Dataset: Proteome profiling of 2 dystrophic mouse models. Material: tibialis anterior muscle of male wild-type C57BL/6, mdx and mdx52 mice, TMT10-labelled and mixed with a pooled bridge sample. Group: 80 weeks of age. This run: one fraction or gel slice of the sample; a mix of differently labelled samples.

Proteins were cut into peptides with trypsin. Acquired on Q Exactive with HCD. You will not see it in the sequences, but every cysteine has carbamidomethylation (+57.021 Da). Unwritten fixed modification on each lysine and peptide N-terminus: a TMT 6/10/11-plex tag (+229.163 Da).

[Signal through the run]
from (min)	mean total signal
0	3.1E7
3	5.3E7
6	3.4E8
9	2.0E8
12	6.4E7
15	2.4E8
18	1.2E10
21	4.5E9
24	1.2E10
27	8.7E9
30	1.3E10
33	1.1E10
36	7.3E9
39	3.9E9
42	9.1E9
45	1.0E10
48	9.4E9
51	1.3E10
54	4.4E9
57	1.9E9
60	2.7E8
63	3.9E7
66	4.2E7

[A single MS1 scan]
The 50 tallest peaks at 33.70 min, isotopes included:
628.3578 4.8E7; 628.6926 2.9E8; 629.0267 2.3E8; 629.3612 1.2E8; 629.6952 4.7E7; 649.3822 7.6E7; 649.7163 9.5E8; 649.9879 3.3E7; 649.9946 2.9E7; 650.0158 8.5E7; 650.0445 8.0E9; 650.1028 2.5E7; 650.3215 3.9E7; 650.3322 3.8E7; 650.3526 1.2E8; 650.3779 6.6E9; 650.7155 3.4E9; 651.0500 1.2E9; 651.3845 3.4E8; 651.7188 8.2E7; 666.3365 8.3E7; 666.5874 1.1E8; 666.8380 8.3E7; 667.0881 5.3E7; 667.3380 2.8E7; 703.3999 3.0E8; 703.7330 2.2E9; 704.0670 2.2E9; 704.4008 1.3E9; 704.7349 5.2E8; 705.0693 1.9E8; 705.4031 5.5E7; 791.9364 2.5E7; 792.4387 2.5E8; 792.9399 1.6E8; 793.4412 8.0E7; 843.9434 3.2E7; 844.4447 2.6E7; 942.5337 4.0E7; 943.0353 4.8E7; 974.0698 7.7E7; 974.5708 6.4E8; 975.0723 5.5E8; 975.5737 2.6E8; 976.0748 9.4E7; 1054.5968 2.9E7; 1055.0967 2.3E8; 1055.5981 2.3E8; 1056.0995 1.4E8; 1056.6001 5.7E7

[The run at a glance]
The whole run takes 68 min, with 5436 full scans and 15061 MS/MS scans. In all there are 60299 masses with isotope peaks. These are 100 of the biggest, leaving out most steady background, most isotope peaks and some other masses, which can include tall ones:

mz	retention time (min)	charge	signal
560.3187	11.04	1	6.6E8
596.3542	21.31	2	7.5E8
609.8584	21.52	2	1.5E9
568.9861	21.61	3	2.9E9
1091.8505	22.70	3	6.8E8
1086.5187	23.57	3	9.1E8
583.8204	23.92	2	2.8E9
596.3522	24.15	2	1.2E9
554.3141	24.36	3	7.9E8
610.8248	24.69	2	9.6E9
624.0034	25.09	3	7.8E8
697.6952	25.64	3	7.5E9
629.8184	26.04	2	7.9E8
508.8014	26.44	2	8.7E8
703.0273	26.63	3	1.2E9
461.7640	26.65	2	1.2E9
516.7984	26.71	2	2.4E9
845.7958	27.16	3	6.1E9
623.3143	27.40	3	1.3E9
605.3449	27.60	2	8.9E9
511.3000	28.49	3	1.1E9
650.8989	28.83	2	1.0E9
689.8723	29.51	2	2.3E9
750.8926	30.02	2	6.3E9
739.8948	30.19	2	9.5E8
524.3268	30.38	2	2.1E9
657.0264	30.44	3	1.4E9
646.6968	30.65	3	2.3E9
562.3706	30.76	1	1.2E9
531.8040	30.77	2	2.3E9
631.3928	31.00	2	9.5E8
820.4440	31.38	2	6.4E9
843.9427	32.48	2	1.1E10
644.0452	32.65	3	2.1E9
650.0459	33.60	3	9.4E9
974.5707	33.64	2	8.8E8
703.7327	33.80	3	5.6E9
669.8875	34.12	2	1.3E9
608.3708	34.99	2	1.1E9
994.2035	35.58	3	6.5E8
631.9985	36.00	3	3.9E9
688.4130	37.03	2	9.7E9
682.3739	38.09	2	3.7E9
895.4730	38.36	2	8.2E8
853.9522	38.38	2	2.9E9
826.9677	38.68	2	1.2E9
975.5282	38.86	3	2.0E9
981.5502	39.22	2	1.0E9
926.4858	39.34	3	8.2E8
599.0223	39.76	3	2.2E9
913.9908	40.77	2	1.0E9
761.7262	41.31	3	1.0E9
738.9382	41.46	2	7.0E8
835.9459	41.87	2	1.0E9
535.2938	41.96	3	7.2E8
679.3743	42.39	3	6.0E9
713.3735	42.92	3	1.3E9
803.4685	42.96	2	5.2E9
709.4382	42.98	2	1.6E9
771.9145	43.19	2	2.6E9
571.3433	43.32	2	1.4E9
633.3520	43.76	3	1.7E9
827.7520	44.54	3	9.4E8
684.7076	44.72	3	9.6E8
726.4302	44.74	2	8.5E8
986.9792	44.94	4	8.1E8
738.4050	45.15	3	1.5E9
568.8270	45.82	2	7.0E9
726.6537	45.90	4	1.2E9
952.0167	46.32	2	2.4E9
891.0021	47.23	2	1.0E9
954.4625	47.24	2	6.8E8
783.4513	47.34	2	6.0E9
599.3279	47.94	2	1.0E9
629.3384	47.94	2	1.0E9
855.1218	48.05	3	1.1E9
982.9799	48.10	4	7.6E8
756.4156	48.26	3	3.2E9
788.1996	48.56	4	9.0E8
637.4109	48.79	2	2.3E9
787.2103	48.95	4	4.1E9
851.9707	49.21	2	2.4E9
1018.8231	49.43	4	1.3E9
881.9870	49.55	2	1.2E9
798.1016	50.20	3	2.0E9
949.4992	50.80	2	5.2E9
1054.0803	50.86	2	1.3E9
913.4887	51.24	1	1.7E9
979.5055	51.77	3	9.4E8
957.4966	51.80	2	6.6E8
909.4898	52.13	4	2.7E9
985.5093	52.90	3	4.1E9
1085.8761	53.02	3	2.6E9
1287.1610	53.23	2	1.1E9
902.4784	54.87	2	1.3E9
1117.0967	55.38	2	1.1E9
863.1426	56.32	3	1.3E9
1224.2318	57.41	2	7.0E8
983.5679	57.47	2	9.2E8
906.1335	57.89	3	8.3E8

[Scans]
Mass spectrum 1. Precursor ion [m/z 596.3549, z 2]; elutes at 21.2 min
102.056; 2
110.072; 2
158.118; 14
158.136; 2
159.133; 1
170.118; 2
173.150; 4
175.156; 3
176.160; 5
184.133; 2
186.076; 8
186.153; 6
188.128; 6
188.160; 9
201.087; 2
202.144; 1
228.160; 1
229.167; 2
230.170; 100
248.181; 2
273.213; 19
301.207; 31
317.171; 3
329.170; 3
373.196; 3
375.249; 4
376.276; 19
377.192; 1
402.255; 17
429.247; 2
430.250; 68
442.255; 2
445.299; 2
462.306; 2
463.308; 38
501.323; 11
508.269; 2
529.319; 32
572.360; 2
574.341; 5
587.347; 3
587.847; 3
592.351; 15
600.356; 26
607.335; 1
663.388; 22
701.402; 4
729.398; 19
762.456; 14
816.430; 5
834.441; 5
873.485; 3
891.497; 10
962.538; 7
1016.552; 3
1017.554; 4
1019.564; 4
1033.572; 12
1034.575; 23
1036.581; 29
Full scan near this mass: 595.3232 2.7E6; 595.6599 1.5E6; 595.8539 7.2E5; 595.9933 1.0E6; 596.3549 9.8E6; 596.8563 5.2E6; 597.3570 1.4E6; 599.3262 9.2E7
Explained peaks: 376.276 -> y1, 463.308 -> y2, 592.351 -> y3, 663.388 -> y4, 762.456 -> y5, 891.497 -> y6, 301.207 -> b1, 430.250 -> b2, 529.319 -> b3, 600.356 -> b4, 729.398 -> b5, 816.430 -> b6, 445.299 -> y2-H2O, 574.341 -> y3-H2O, 873.485 -> y6-H2O, 273.213 -> a1, 402.255 -> a2, 501.323 -> a3, 572.360 -> a4, 701.402 -> a5, 587.347 -> parent-H2O 2+, 201.087 -> internal-AE, 102.056 -> E immonium, 230.170 -> cleaved tag, 587.847 -> parent-H2O 2+ isotope
Best match: AEVAESK (firm)
Protein: Tropomyosin beta chain (Tpm2, P58774)

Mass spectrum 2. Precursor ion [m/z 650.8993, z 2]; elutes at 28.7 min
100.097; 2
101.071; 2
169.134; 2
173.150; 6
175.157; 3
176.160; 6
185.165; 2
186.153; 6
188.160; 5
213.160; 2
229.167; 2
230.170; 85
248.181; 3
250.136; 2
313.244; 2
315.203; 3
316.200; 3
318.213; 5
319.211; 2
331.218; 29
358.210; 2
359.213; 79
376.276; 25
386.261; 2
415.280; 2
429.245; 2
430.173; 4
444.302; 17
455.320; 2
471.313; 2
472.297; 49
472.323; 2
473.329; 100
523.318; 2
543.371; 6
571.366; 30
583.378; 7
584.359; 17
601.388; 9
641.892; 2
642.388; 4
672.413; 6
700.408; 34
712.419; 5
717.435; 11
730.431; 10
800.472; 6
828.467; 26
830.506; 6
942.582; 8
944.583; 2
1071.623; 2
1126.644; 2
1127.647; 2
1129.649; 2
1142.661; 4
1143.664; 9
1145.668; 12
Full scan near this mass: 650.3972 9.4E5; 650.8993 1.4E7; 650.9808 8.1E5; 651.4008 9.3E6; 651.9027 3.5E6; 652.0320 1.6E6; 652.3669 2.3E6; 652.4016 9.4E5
Explained peaks: 376.276 -> y1, 473.329 -> y2, 601.388 -> y3, 730.431 -> y4, 942.582 -> y6, 359.213 -> b1, 472.297 -> b2, 571.366 -> b3, 700.408 -> b4, 828.467 -> b5, 455.320 -> y2-H2O, 583.378 -> y3-H2O, 584.359 -> y3-NH3, 712.419 -> y4-H2O, 331.218 -> a1, 444.302 -> a2, 543.371 -> a3, 672.413 -> a4, 800.472 -> a5, 641.892 -> parent-H2O 2+, 642.388 -> parent-NH3 2+, 185.165 -> internal-IV-CO, 213.160 -> internal-IV, 101.071 -> Q immonium, 230.170 -> cleaved tag
Best match: EIVEQPK (firm)
Protein: Myosin-binding protein C, fast-type (Mybpc2, Q5XKE0)

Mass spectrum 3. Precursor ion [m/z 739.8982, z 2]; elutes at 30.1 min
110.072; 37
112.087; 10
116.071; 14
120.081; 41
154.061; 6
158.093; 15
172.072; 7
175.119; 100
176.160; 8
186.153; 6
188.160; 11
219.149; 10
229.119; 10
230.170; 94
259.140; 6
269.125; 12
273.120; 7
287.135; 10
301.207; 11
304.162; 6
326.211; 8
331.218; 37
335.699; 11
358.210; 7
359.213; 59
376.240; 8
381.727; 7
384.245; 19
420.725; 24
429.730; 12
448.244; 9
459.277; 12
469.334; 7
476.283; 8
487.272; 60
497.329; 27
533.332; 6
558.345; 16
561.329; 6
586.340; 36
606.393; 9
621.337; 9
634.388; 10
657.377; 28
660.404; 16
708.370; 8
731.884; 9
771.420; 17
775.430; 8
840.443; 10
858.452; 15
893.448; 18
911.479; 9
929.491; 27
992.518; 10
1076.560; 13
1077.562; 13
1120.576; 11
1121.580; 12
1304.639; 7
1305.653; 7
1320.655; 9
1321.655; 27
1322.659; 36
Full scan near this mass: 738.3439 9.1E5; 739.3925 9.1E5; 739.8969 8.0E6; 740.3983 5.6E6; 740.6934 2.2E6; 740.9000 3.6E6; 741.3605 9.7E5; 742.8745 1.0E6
Explained peaks: 175.119 -> y1, 304.162 -> y2, 621.337 -> y5, 708.370 -> y6, 893.448 -> y8, 992.518 -> y9, 1120.576 -> y10, 359.213 -> b1, 487.272 -> b2, 586.340 -> b3, 657.377 -> b4, 771.420 -> b5, 858.452 -> b6, 929.491 -> b7, 1076.560 -> b8, 158.093 -> y1-NH3, 287.135 -> y2-NH3, 840.443 -> b6-H2O, 911.479 -> b7-H2O, 331.218 -> a1, 459.277 -> a2, 558.345 -> a3, 229.119 -> internal-VE, 273.120 -> internal-ANS, 112.087 -> R-NH3 immonium, 120.081 -> F immonium, 230.170 -> cleaved tag, 1077.562 -> b8 isotope, 1121.580 -> y10 isotope
Best match: EQVANSAFVER (firm)
Protein: Heat shock protein HSP 90-beta (Hsp90ab1, P11499)

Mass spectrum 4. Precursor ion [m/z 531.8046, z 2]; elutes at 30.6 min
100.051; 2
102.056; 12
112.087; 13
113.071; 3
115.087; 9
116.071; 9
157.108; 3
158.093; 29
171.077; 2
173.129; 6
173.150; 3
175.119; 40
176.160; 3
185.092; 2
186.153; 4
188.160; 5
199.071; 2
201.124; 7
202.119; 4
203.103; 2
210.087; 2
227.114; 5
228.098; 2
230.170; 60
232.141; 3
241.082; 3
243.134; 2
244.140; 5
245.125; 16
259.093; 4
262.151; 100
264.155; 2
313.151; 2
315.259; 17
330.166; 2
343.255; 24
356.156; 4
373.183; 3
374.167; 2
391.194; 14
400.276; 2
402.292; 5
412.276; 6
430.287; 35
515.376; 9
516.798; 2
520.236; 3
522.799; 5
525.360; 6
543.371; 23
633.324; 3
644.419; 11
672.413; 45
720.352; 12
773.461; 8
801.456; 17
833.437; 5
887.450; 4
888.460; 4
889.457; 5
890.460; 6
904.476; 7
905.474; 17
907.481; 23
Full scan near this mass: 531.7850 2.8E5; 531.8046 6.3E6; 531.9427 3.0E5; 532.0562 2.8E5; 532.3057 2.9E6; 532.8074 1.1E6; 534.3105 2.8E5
Explained peaks: 175.119 -> y1, 262.151 -> y2, 391.194 -> y3, 520.236 -> y4, 633.324 -> y5, 720.352 -> y6, 343.255 -> b1, 430.287 -> b2, 543.371 -> b3, 672.413 -> b4, 801.456 -> b5, 157.108 -> y1-H2O, 158.093 -> y1-NH3, 244.140 -> y2-H2O, 245.125 -> y2-NH3, 373.183 -> y3-H2O, 374.167 -> y3-NH3, 412.276 -> b2-H2O, 525.360 -> b3-H2O, 315.259 -> a1, 402.292 -> a2, 515.376 -> a3, 644.419 -> a4, 773.461 -> a5, 522.799 -> parent-H2O 2+, 173.129 -> internal-SL-CO, 201.124 -> internal-SL, 241.082 -> internal-EE-H2O, 243.134 -> internal-LE, 259.093 -> internal-EE, 330.166 -> internal-SLE, 102.056 -> E immonium, 112.087 -> R-NH3 immonium, 230.170 -> cleaved tag
Best match: LSLEESR (firm)
Protein: Nebulin (Neb, A0A571BF58)

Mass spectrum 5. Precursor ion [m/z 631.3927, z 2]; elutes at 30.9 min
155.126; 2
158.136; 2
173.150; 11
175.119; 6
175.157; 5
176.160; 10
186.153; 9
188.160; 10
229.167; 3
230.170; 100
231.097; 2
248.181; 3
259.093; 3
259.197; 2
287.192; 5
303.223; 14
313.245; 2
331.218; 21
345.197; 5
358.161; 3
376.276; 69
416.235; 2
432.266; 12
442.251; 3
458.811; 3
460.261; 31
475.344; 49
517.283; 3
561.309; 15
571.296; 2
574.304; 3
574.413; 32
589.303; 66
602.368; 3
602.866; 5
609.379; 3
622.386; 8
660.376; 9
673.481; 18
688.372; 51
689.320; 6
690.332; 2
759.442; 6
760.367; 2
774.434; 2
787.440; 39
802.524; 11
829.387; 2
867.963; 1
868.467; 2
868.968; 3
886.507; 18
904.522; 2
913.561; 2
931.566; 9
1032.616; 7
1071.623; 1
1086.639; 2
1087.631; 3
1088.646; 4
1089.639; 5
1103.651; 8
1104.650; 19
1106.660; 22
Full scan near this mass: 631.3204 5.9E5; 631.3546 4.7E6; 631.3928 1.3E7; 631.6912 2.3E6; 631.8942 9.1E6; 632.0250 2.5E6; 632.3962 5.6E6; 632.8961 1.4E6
Explained peaks: 376.276 -> y1, 475.344 -> y2, 574.413 -> y3, 673.481 -> y4, 802.524 -> y5, 931.566 -> y6, 331.218 -> b1, 460.261 -> b2, 589.303 -> b3, 688.372 -> b4, 787.440 -> b5, 886.507 -> b6, 913.561 -> y6-H2O, 442.251 -> b2-H2O, 571.296 -> b3-H2O, 303.223 -> a1, 432.266 -> a2, 561.309 -> a3, 660.376 -> a4, 759.442 -> a5, 622.386 -> parent-H2O 2+, 231.097 -> internal-EE-CO, 259.093 -> internal-EE, 358.161 -> internal-EEV, 230.170 -> cleaved tag
Best match: TEEVVVK (firm)
Protein: Titin (Ttn, A2ASS6)

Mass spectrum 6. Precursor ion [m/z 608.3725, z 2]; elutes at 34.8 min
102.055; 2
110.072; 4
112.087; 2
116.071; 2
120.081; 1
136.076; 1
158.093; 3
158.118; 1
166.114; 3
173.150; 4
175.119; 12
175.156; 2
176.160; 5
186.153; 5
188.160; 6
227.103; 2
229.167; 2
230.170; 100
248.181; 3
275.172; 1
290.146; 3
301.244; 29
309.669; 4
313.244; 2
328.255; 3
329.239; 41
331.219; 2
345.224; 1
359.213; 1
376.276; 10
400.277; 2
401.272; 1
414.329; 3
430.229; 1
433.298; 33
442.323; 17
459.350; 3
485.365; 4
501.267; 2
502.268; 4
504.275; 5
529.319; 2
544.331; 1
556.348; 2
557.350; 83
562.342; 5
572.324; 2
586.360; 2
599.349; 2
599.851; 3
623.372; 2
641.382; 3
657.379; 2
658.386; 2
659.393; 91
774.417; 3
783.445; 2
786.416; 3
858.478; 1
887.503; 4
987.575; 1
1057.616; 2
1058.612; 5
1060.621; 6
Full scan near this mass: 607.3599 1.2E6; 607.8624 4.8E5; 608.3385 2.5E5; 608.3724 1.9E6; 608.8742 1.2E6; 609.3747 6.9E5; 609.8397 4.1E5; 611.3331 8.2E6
Explained peaks: 376.276 -> y1, 433.298 -> y2, 562.342 -> y3, 659.393 -> y4, 774.417 -> y5, 887.503 -> y6, 329.239 -> b1, 442.323 -> b2, 557.350 -> b3, 783.445 -> b5, 544.331 -> y3-H2O, 641.382 -> y4-H2O, 301.244 -> a1, 414.329 -> a2, 227.103 -> internal-PE, 102.055 -> E immonium, 230.170 -> cleaved tag
Best match: VLDPEGK (firm)
Protein: Myosin regulatory light chain 11 (Myl11, P97457) (or a close relative)

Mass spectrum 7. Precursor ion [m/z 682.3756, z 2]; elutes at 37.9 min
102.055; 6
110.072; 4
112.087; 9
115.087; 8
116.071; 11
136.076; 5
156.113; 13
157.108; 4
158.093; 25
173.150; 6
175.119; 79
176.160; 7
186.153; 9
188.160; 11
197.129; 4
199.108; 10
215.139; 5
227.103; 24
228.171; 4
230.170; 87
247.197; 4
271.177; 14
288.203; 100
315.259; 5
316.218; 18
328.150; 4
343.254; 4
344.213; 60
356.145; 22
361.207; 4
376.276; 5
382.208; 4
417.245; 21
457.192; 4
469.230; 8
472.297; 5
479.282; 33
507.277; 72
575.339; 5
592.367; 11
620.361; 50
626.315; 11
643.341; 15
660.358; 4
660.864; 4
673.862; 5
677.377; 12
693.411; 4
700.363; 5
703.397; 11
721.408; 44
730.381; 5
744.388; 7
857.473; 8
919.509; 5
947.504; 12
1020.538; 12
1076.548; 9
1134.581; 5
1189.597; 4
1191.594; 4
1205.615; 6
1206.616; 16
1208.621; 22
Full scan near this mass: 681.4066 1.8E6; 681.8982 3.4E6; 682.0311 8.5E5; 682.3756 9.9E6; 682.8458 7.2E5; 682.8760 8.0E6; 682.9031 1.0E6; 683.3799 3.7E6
Explained peaks: 175.119 -> y1, 288.203 -> y2, 417.245 -> y3, 643.341 -> y5, 744.388 -> y6, 857.473 -> y7, 1020.538 -> y8, 344.213 -> b1, 507.277 -> b2, 620.361 -> b3, 721.408 -> b4, 947.504 -> b6, 1076.548 -> b7, 157.108 -> y1-H2O, 158.093 -> y1-NH3, 271.177 -> y2-NH3, 626.315 -> y5-NH3, 703.397 -> b4-H2O, 316.218 -> a1, 479.282 -> a2, 592.367 -> a3, 693.411 -> a4, 919.509 -> a6, 673.862 -> parent-NH3 2+, 197.129 -> internal-IT-H2O, 199.108 -> internal-TP, 215.139 -> internal-IT, 227.103 -> internal-PE, 328.150 -> internal-TPE, 356.145 -> internal-PEE, 457.192 -> internal-TPEE, 469.230 -> internal-PEEL, 102.055 -> E immonium, 112.087 -> R-NH3 immonium, 136.076 -> Y immonium, 230.170 -> cleaved tag
Best match: NYITPEELR (firm)
Protein: Alpha-actinin-3 (Actn3, O88990)

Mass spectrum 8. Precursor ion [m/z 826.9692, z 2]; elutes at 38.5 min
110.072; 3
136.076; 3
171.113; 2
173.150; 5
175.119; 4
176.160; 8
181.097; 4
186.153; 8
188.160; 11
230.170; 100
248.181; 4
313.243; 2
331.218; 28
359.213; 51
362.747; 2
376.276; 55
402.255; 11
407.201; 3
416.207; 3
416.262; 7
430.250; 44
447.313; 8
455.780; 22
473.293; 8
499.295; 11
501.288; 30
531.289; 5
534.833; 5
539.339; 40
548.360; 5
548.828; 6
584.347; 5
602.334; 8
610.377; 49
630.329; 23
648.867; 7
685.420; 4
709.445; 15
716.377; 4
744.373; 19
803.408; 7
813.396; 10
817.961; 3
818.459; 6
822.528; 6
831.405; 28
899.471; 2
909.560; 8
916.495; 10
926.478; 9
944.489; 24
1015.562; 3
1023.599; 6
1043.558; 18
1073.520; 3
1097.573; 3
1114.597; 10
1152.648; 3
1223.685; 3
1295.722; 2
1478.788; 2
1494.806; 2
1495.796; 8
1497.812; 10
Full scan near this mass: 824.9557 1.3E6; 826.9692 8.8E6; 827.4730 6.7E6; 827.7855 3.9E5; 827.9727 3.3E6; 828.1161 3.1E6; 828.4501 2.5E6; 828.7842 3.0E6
Explained peaks: 376.276 -> y1, 539.339 -> y2, 610.377 -> y3, 709.445 -> y4, 822.528 -> y5, 909.560 -> y6, 1023.599 -> y7, 1152.648 -> y8, 1223.685 -> y9, 359.213 -> b1, 430.250 -> b2, 501.288 -> b3, 630.329 -> b4, 744.373 -> b5, 831.405 -> b6, 944.489 -> b7, 1043.558 -> b8, 1114.597 -> b9, 813.396 -> b6-H2O, 926.478 -> b7-H2O, 1097.573 -> b9-NH3, 331.218 -> a1, 402.255 -> a2, 473.293 -> a3, 602.334 -> a4, 716.377 -> a5, 803.408 -> a6, 916.495 -> a7, 1015.562 -> a8, 817.961 -> parent-H2O 2+, 818.459 -> parent-NH3 2+, 171.113 -> internal-VA, 136.076 -> Y immonium, 230.170 -> cleaved tag
Best match: EAAENSLVAYK (firm)
Protein: 14-3-3 protein epsilon (Ywhae, P62259)

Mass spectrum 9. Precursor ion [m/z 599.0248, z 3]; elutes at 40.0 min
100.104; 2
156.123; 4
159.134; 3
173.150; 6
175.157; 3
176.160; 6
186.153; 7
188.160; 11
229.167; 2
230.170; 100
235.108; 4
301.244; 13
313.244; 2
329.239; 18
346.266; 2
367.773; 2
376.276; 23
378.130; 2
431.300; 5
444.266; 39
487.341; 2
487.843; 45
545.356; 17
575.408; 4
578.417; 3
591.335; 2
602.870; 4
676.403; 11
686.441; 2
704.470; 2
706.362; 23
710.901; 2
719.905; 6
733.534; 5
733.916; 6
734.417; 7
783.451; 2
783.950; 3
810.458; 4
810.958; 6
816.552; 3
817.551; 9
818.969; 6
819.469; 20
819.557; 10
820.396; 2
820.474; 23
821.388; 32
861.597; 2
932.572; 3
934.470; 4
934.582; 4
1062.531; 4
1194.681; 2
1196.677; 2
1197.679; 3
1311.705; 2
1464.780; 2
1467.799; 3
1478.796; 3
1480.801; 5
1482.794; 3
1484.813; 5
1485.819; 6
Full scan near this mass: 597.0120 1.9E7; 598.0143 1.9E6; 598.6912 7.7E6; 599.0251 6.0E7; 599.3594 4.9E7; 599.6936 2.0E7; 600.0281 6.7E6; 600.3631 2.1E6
Explained peaks: 376.276 -> y1, 733.534 -> y2, 861.597 -> y3, 431.300 -> y3 2+, 487.843 -> y4 2+, 545.356 -> y5 2+, 602.870 -> y6 2+, 676.403 -> y7 2+, 733.916 -> y8 2+, 329.239 -> b1, 444.266 -> b2, 591.335 -> b3, 706.362 -> b4, 821.388 -> b5, 934.470 -> b6, 1062.531 -> b7, 301.244 -> a1, 378.130 -> internal-DFD, 230.170 -> cleaved tag, 734.417 -> y8 2+ isotope
Best match: VDFDDIQKK (firm)
Protein: Troponin T, fast skeletal muscle (Tnnt3, Q9QZ47)

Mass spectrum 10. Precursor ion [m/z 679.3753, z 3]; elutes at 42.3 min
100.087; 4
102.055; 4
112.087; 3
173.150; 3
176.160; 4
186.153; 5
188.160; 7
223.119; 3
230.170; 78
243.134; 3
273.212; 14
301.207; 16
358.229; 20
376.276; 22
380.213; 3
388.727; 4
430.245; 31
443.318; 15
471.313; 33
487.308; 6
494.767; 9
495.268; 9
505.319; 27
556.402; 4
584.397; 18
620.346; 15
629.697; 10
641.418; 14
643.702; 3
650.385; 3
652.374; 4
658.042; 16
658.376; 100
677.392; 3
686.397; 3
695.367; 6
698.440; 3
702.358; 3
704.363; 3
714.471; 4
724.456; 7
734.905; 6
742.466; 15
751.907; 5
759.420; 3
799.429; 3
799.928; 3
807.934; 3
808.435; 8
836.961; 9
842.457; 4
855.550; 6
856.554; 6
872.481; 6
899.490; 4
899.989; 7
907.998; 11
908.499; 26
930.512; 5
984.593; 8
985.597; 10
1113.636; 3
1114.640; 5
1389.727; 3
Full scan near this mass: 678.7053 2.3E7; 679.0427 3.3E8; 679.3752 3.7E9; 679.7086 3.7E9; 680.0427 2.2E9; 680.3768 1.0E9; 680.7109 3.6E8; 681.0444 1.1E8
Explained peaks: 376.276 -> y1, 505.319 -> y2, 620.346 -> y3, 388.727 -> y4 2+, 301.207 -> b1, 358.229 -> b2, 471.313 -> b3, 584.397 -> b4, 641.418 -> b5, 742.466 -> b6, 855.550 -> b7, 984.593 -> b8, 1113.636 -> b9, 487.308 -> y2-H2O, 759.420 -> y4-NH3, 380.213 -> y4-NH3 2+, 724.456 -> b6-H2O, 273.212 -> a1, 443.318 -> a3, 556.402 -> a4, 714.471 -> a6, 658.042 -> parent-CH4SO 3+, 102.055 -> E immonium, 112.087 -> R-NH3 immonium, 230.170 -> cleaved tag, 856.554 -> b7 isotope, 985.597 -> b8 isotope
Best match: AGLLGTLEEM(ox)RDEK (firm)
Protein: Myosin-4 (Myh4, Q5SX39)

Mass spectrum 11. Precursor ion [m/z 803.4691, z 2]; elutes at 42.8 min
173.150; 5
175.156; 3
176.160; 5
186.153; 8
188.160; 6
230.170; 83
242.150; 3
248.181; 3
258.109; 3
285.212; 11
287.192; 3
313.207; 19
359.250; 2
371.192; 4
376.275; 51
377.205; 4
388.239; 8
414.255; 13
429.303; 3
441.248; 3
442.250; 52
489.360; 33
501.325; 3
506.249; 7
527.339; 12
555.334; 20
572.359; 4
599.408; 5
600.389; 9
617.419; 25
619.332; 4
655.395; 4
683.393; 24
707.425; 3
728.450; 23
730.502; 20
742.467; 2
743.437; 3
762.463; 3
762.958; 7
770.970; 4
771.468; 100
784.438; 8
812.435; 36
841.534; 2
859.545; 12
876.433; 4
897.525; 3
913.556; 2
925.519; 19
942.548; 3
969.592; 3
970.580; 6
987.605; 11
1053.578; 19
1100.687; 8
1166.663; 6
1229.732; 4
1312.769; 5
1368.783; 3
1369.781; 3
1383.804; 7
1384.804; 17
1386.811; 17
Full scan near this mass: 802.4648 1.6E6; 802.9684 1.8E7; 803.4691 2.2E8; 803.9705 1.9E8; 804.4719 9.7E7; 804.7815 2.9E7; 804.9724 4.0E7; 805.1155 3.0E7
Explained peaks: 376.275 -> y1, 489.360 -> y2, 617.419 -> y3, 730.502 -> y4, 859.545 -> y5, 987.605 -> y6, 1100.687 -> y7, 1229.732 -> y8, 377.205 -> b1, 506.249 -> b2, 619.332 -> b3, 876.433 -> b5, 359.250 -> y1-NH3, 599.408 -> y3-H2O, 600.389 -> y3-NH3, 841.534 -> y5-H2O, 969.592 -> y6-H2O, 970.580 -> y6-NH3, 442.250 -> b2-CH4SO, 555.334 -> b3-CH4SO, 683.393 -> b4-CH4SO, 812.435 -> b5-CH4SO, 925.519 -> b6-CH4SO, 1053.578 -> b7-CH4SO, 1166.663 -> b8-CH4SO, 771.468 -> parent-CH4SO 2+, 371.192 -> internal-ELQ, 230.170 -> cleaved tag
Best match: M(ox)ELQEIQLK (tentative); alternatively M(ox)EIQEIQLK (tentative)
Mass alone cannot separate the I and L versions.
Protein: Tropomyosin alpha-1 chain (Tpm1, P58771) (or a close relative)

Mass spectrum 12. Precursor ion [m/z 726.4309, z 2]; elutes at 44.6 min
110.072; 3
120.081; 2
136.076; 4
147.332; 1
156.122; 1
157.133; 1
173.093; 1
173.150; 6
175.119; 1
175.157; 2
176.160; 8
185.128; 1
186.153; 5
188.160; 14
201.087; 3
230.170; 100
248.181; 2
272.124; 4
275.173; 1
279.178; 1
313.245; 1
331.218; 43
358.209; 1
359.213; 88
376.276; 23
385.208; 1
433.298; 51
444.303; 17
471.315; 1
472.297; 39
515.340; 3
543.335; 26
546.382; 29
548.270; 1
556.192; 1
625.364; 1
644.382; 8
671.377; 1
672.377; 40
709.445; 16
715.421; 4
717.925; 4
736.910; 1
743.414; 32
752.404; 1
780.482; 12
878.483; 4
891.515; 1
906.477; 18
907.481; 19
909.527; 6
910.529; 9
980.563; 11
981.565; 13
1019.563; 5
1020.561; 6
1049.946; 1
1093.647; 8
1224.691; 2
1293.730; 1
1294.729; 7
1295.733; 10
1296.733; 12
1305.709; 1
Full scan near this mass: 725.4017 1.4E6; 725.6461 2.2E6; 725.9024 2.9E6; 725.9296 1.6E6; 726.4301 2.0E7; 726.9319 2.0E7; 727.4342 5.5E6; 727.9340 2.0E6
Explained peaks: 376.276 -> y1, 433.298 -> y2, 546.382 -> y3, 709.445 -> y4, 780.482 -> y5, 909.527 -> y6, 980.563 -> y7, 1093.647 -> y8, 359.213 -> b1, 472.297 -> b2, 543.335 -> b3, 672.377 -> b4, 743.414 -> b5, 906.477 -> b6, 1019.563 -> b7, 891.515 -> y6-H2O, 331.218 -> a1, 444.303 -> a2, 515.340 -> a3, 644.382 -> a4, 715.421 -> a5, 878.483 -> a6, 157.133 -> internal-IA-CO, 173.093 -> internal-AE-CO, 185.128 -> internal-IA, 201.087 -> internal-AE, 272.124 -> internal-AEA, 385.208 -> internal-IAEA, 136.076 -> Y immonium, 230.170 -> cleaved tag, 907.481 -> b6 isotope, 981.565 -> y7 isotope
Best match: EIAEAYLGK (firm)
Protein: Heat shock cognate 71 kDa protein (Hspa8, P63017)

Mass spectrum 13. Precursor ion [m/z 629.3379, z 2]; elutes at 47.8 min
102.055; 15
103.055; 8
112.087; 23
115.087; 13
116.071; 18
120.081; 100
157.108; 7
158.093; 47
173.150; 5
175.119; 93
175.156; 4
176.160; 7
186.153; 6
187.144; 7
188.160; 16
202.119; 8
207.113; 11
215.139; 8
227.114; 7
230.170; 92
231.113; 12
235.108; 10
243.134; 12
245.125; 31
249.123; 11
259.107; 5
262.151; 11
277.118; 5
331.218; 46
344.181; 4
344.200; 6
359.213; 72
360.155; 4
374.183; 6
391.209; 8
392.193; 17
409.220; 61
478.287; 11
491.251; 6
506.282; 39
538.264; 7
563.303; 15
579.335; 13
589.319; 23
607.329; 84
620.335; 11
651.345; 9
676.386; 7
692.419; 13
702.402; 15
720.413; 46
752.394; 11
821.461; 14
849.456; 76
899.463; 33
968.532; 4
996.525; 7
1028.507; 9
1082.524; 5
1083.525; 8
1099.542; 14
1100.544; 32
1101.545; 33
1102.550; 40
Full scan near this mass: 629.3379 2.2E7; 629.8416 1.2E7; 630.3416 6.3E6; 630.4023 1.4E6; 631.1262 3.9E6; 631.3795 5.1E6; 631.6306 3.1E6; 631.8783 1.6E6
Explained peaks: 175.119 -> y1, 262.151 -> y2, 409.220 -> y3, 538.264 -> y4, 651.345 -> y5, 752.394 -> y6, 899.463 -> y7, 359.213 -> b1, 506.282 -> b2, 607.329 -> b3, 720.413 -> b4, 849.456 -> b5, 996.525 -> b6, 157.108 -> y1-H2O, 158.093 -> y1-NH3, 245.125 -> y2-NH3, 391.209 -> y3-H2O, 392.193 -> y3-NH3, 589.319 -> b3-H2O, 702.402 -> b4-H2O, 331.218 -> a1, 478.287 -> a2, 579.335 -> a3, 692.419 -> a4, 821.461 -> a5, 968.532 -> a6, 620.335 -> parent-H2O 2+, 187.144 -> internal-TL-CO, 207.113 -> internal-FS-CO, 215.139 -> internal-TL, 231.113 -> internal-FT-H2O, 235.108 -> internal-FS, 243.134 -> internal-LE, 249.123 -> internal-FT, 259.107 -> internal-EF-H2O, 277.118 -> internal-EF, 344.181 -> internal-TLE, 491.251 -> internal-FTLE, 102.055 -> E immonium, 112.087 -> R-NH3 immonium, 120.081 -> F immonium, 230.170 -> cleaved tag
Best match: EFTLEFSR (firm)
Protein: Sarcoplasmic/endoplasmic reticulum calcium ATPase 1 (Atp2a1, Q8R429) (or a close relative)

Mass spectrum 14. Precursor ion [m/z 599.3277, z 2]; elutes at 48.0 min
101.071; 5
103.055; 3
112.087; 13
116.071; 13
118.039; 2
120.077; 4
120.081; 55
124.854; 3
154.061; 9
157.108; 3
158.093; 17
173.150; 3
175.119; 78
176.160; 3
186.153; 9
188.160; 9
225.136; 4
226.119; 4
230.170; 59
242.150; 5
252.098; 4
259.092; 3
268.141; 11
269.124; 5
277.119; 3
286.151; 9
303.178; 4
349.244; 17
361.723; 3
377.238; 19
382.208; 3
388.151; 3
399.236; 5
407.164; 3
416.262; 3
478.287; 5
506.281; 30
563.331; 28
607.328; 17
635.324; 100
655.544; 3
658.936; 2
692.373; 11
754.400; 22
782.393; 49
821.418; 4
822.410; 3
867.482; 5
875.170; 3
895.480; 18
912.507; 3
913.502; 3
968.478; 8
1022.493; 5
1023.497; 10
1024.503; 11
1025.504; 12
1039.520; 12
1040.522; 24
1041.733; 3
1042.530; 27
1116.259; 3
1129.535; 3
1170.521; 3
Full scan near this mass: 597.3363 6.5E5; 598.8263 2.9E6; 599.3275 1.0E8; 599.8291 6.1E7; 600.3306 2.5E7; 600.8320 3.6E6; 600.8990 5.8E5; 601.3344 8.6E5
Explained peaks: 175.119 -> y1, 303.178 -> y2, 416.262 -> y3, 563.331 -> y4, 692.373 -> y5, 821.418 -> y6, 377.238 -> b1, 506.281 -> b2, 635.324 -> b3, 782.393 -> b4, 895.480 -> b5, 157.108 -> y1-H2O, 158.093 -> y1-NH3, 286.151 -> y2-NH3, 399.236 -> y3-NH3, 349.244 -> a1, 478.287 -> a2, 607.328 -> a3, 754.400 -> a4, 867.482 -> a5, 242.150 -> internal-LQ, 259.092 -> internal-EE, 277.119 -> internal-EF, 101.071 -> Q immonium, 112.087 -> R-NH3 immonium, 120.081 -> F immonium, 230.170 -> cleaved tag
Best match: FEEFLQR (firm)
Protein: 2-oxoglutarate dehydrogenase complex component E1 (Ogdh, Q60597)

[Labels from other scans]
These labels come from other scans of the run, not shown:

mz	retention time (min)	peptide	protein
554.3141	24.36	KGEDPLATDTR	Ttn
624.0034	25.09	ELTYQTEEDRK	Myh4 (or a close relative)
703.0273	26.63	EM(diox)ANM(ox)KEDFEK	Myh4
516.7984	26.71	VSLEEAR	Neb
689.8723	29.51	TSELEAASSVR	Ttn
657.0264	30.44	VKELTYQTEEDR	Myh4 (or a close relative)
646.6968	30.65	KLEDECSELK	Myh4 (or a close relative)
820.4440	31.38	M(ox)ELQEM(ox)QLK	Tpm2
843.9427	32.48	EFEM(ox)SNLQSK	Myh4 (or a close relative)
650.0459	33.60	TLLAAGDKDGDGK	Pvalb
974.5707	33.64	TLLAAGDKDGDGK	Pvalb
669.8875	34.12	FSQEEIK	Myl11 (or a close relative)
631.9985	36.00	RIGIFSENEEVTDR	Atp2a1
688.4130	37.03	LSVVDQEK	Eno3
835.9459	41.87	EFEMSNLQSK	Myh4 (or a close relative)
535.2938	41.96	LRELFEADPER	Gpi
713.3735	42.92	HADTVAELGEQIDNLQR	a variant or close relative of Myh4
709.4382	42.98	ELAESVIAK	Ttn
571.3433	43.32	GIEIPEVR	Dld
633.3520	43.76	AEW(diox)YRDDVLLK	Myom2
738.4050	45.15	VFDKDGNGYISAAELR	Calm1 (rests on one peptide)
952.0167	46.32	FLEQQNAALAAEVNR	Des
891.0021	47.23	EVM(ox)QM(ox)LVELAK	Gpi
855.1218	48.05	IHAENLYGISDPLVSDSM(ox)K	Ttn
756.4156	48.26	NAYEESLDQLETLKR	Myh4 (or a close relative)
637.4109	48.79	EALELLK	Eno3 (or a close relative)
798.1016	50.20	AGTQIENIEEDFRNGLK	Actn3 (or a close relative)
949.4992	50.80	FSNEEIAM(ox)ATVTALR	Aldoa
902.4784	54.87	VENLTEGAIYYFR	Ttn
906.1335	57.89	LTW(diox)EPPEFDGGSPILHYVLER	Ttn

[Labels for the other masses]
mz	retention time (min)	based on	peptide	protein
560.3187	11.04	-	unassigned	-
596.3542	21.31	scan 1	AEVAESK	Tpm2
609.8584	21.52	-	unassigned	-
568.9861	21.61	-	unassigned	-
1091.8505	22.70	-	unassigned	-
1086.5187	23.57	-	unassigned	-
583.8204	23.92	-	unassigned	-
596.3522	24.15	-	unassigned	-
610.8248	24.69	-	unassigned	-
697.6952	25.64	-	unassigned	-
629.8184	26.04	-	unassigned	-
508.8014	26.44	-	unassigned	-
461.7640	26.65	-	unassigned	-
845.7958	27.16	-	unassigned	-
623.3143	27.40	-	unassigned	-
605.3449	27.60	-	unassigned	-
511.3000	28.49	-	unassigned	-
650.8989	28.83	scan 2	EIVEQPK	Mybpc2
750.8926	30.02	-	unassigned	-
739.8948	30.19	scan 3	EQVANSAFVER	Hsp90ab1
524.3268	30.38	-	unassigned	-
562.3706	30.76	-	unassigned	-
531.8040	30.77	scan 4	LSLEESR	Neb
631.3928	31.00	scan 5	TEEVVVK	Ttn
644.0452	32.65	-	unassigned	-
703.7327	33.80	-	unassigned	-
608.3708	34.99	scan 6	VLDPEGK	Myl11 (or a close relative)
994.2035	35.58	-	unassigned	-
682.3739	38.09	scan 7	NYITPEELR	Actn3
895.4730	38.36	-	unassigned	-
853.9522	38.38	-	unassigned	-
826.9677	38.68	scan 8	EAAENSLVAYK	Ywhae
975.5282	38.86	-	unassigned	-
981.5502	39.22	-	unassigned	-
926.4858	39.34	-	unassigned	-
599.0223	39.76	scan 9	VDFDDIQKK	Tnnt3
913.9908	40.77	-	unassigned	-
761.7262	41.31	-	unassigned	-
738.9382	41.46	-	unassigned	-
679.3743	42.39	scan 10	AGLLGTLEEM(ox)RDEK	Myh4
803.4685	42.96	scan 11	M(ox)ELQEIQLK (I or L uncertain)	Tpm1 (or a close relative)
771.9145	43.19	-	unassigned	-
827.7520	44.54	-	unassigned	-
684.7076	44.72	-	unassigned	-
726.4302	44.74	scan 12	EIAEAYLGK	Hspa8
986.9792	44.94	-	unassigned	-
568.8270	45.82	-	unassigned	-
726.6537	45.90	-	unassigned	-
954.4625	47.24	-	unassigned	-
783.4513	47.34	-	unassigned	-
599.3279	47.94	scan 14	FEEFLQR	Ogdh
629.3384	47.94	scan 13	EFTLEFSR	Atp2a1 (or a close relative)
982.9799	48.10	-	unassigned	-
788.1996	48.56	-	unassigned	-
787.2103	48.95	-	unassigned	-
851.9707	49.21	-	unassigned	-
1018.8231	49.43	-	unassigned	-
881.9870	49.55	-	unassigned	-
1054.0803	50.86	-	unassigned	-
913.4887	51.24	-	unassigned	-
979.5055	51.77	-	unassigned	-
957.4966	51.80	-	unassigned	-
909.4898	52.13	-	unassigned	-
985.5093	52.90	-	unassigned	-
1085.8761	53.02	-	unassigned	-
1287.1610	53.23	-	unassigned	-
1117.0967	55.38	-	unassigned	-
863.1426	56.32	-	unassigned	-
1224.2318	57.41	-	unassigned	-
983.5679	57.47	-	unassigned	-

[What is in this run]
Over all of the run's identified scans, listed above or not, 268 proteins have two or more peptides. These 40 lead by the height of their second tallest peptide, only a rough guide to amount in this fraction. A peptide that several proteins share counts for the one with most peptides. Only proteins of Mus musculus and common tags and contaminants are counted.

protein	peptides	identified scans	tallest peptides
Myosin-4 (Myh4, Q5SX39)	98	217	1.1E10 6.0E9 3.2E9
Nebulin (Neb, A0A571BF58)	67	77	2.4E9 2.3E9 4.9E8
Beta-enolase (Eno3, P21550)	9	17	9.7E9 2.3E9 1.5E8
Alpha-actinin-3 (Actn3, O88990)	23	32	3.7E9 2.0E9 2.7E8
Titin (Ttn, A2ASS6)	225	273	2.3E9 1.6E9 1.3E9
Myosin regulatory light chain 11 (Myl11, P97457)	11	16	1.3E9 1.1E9 2.1E8
Sarcoplasmic/endoplasmic reticulum calcium ATPase 1 (Atp2a1, Q8R429)	15	34	3.9E9 1.0E9 5.0E8
Tropomyosin beta chain (Tpm2, P58774)	11	24	6.4E9 7.5E8 7.3E7
Glucose-6-phosphate isomerase (Gpi, P06745)	7	16	1.0E9 7.2E8 2.8E8
Tropomyosin alpha-1 chain (Tpm1, P58771)	24	43	5.2E9 6.0E8 4.6E8
Actin, alpha skeletal muscle (Acta1, P68134)	14	56	9.3E9 5.7E8 3.9E8
Myosin-1 (Myh1, Q5SX40)	22	37	2.2E9 5.6E8 1.8E8
Desmin (Des, P31001)	10	12	2.4E9 4.0E8 1.6E7
Fructose-bisphosphate aldolase A (Aldoa, P05064)	16	31	5.2E9 3.3E8 2.1E8
Annexin A11 (Anxa11, P97384)	3	3	4.0E8 2.9E8 4.2E6
Parvalbumin alpha (Pvalb, P32848)	6	31	9.4E9 2.5E8 1.1E8
Myosin light chain 1/3, skeletal muscle isoform (Myl1, P05977)	9	14	3.5E8 2.2E8 1.0E8
Filamin-C (Flnc, Q8VHX6)	11	13	3.5E8 2.2E8 9.7E7
MICOS complex subunit Mic60 (Immt, Q8CAQ8)	4	6	2.6E8 2.2E8 1.2E8
Myomesin 2 (Myom2, Q14BI5)	12	25	1.7E9 1.9E8 1.1E8
Creatine kinase M-type (Ckm, P07310)	9	26	2.3E8 1.6E8 1.3E8
Keratin, type I cytoskeletal 10 (KRT10, P13645, Homo sapiens), a common contaminant	5	5	2.7E8 1.4E8 2.0E7
Plectin (Plec, Q9QXS1)	29	30	2.3E8 1.3E8 1.2E8
Myomesin-1 (Myom1, Q62234)	16	21	1.4E8 1.3E8 4.5E7
Albumin (Alb, P07724)	11	14	1.4E8 1.3E8 1.2E8
Dihydrolipoyl dehydrogenase, mitochondrial (Dld, O08749)	3	4	1.4E9 1.2E8 0
Keratin, type II cytoskeletal 1 (KRT1, P04264, Homo sapiens), a common contaminant	8	8	3.1E8 1.0E8 5.9E7
Myosin-binding protein C, fast-type (Mybpc2, Q5XKE0)	17	20	1.0E9 9.1E7 6.2E7
Heat shock protein HSP 90-beta (Hsp90ab1, P11499)	4	5	9.5E8 8.3E7 5.2E6
Glyceraldehyde-3-phosphate dehydrogenase (Gapdh, P16858)	3	5	1.8E8 7.6E7 3.3E6
T-complex protein 1 subunit beta (Cct2, P80314)	2	2	9.0E7 7.6E7
Calnexin (Canx, P35564)	3	3	9.6E7 7.5E7 2.2E7
L-lactate dehydrogenase A chain (Ldha, P06151)	3	5	9.1E7 7.2E7 3.1E7
Ubiquitin carboxyl-terminal hydrolase 5 (Usp5, P56399)	2	3	1.0E8 6.6E7
Troponin C, skeletal muscle (Tnnc2, P20801)	6	8	1.1E8 6.3E7 3.7E7
Glycogen phosphorylase, muscle form (Pygm, Q9WUB3)	18	20	3.4E8 6.0E7 5.2E7
Myosin-binding protein C, slow-type (Mybpc1, A0A571BEN1)	13	14	8.4E7 6.0E7 5.1E7
Obscurin (Obscn, A2AAJ9)	17	18	9.4E7 5.8E7 3.0E7
ATP-dependent 6-phosphofructokinase, muscle type (Pfkm, P47857)	3	7	1.3E8 5.8E7 1.9E6
Aldehyde dehydrogenase, mitochondrial (Aldh2, P47738)	3	4	4.0E8 5.7E7 2.6E6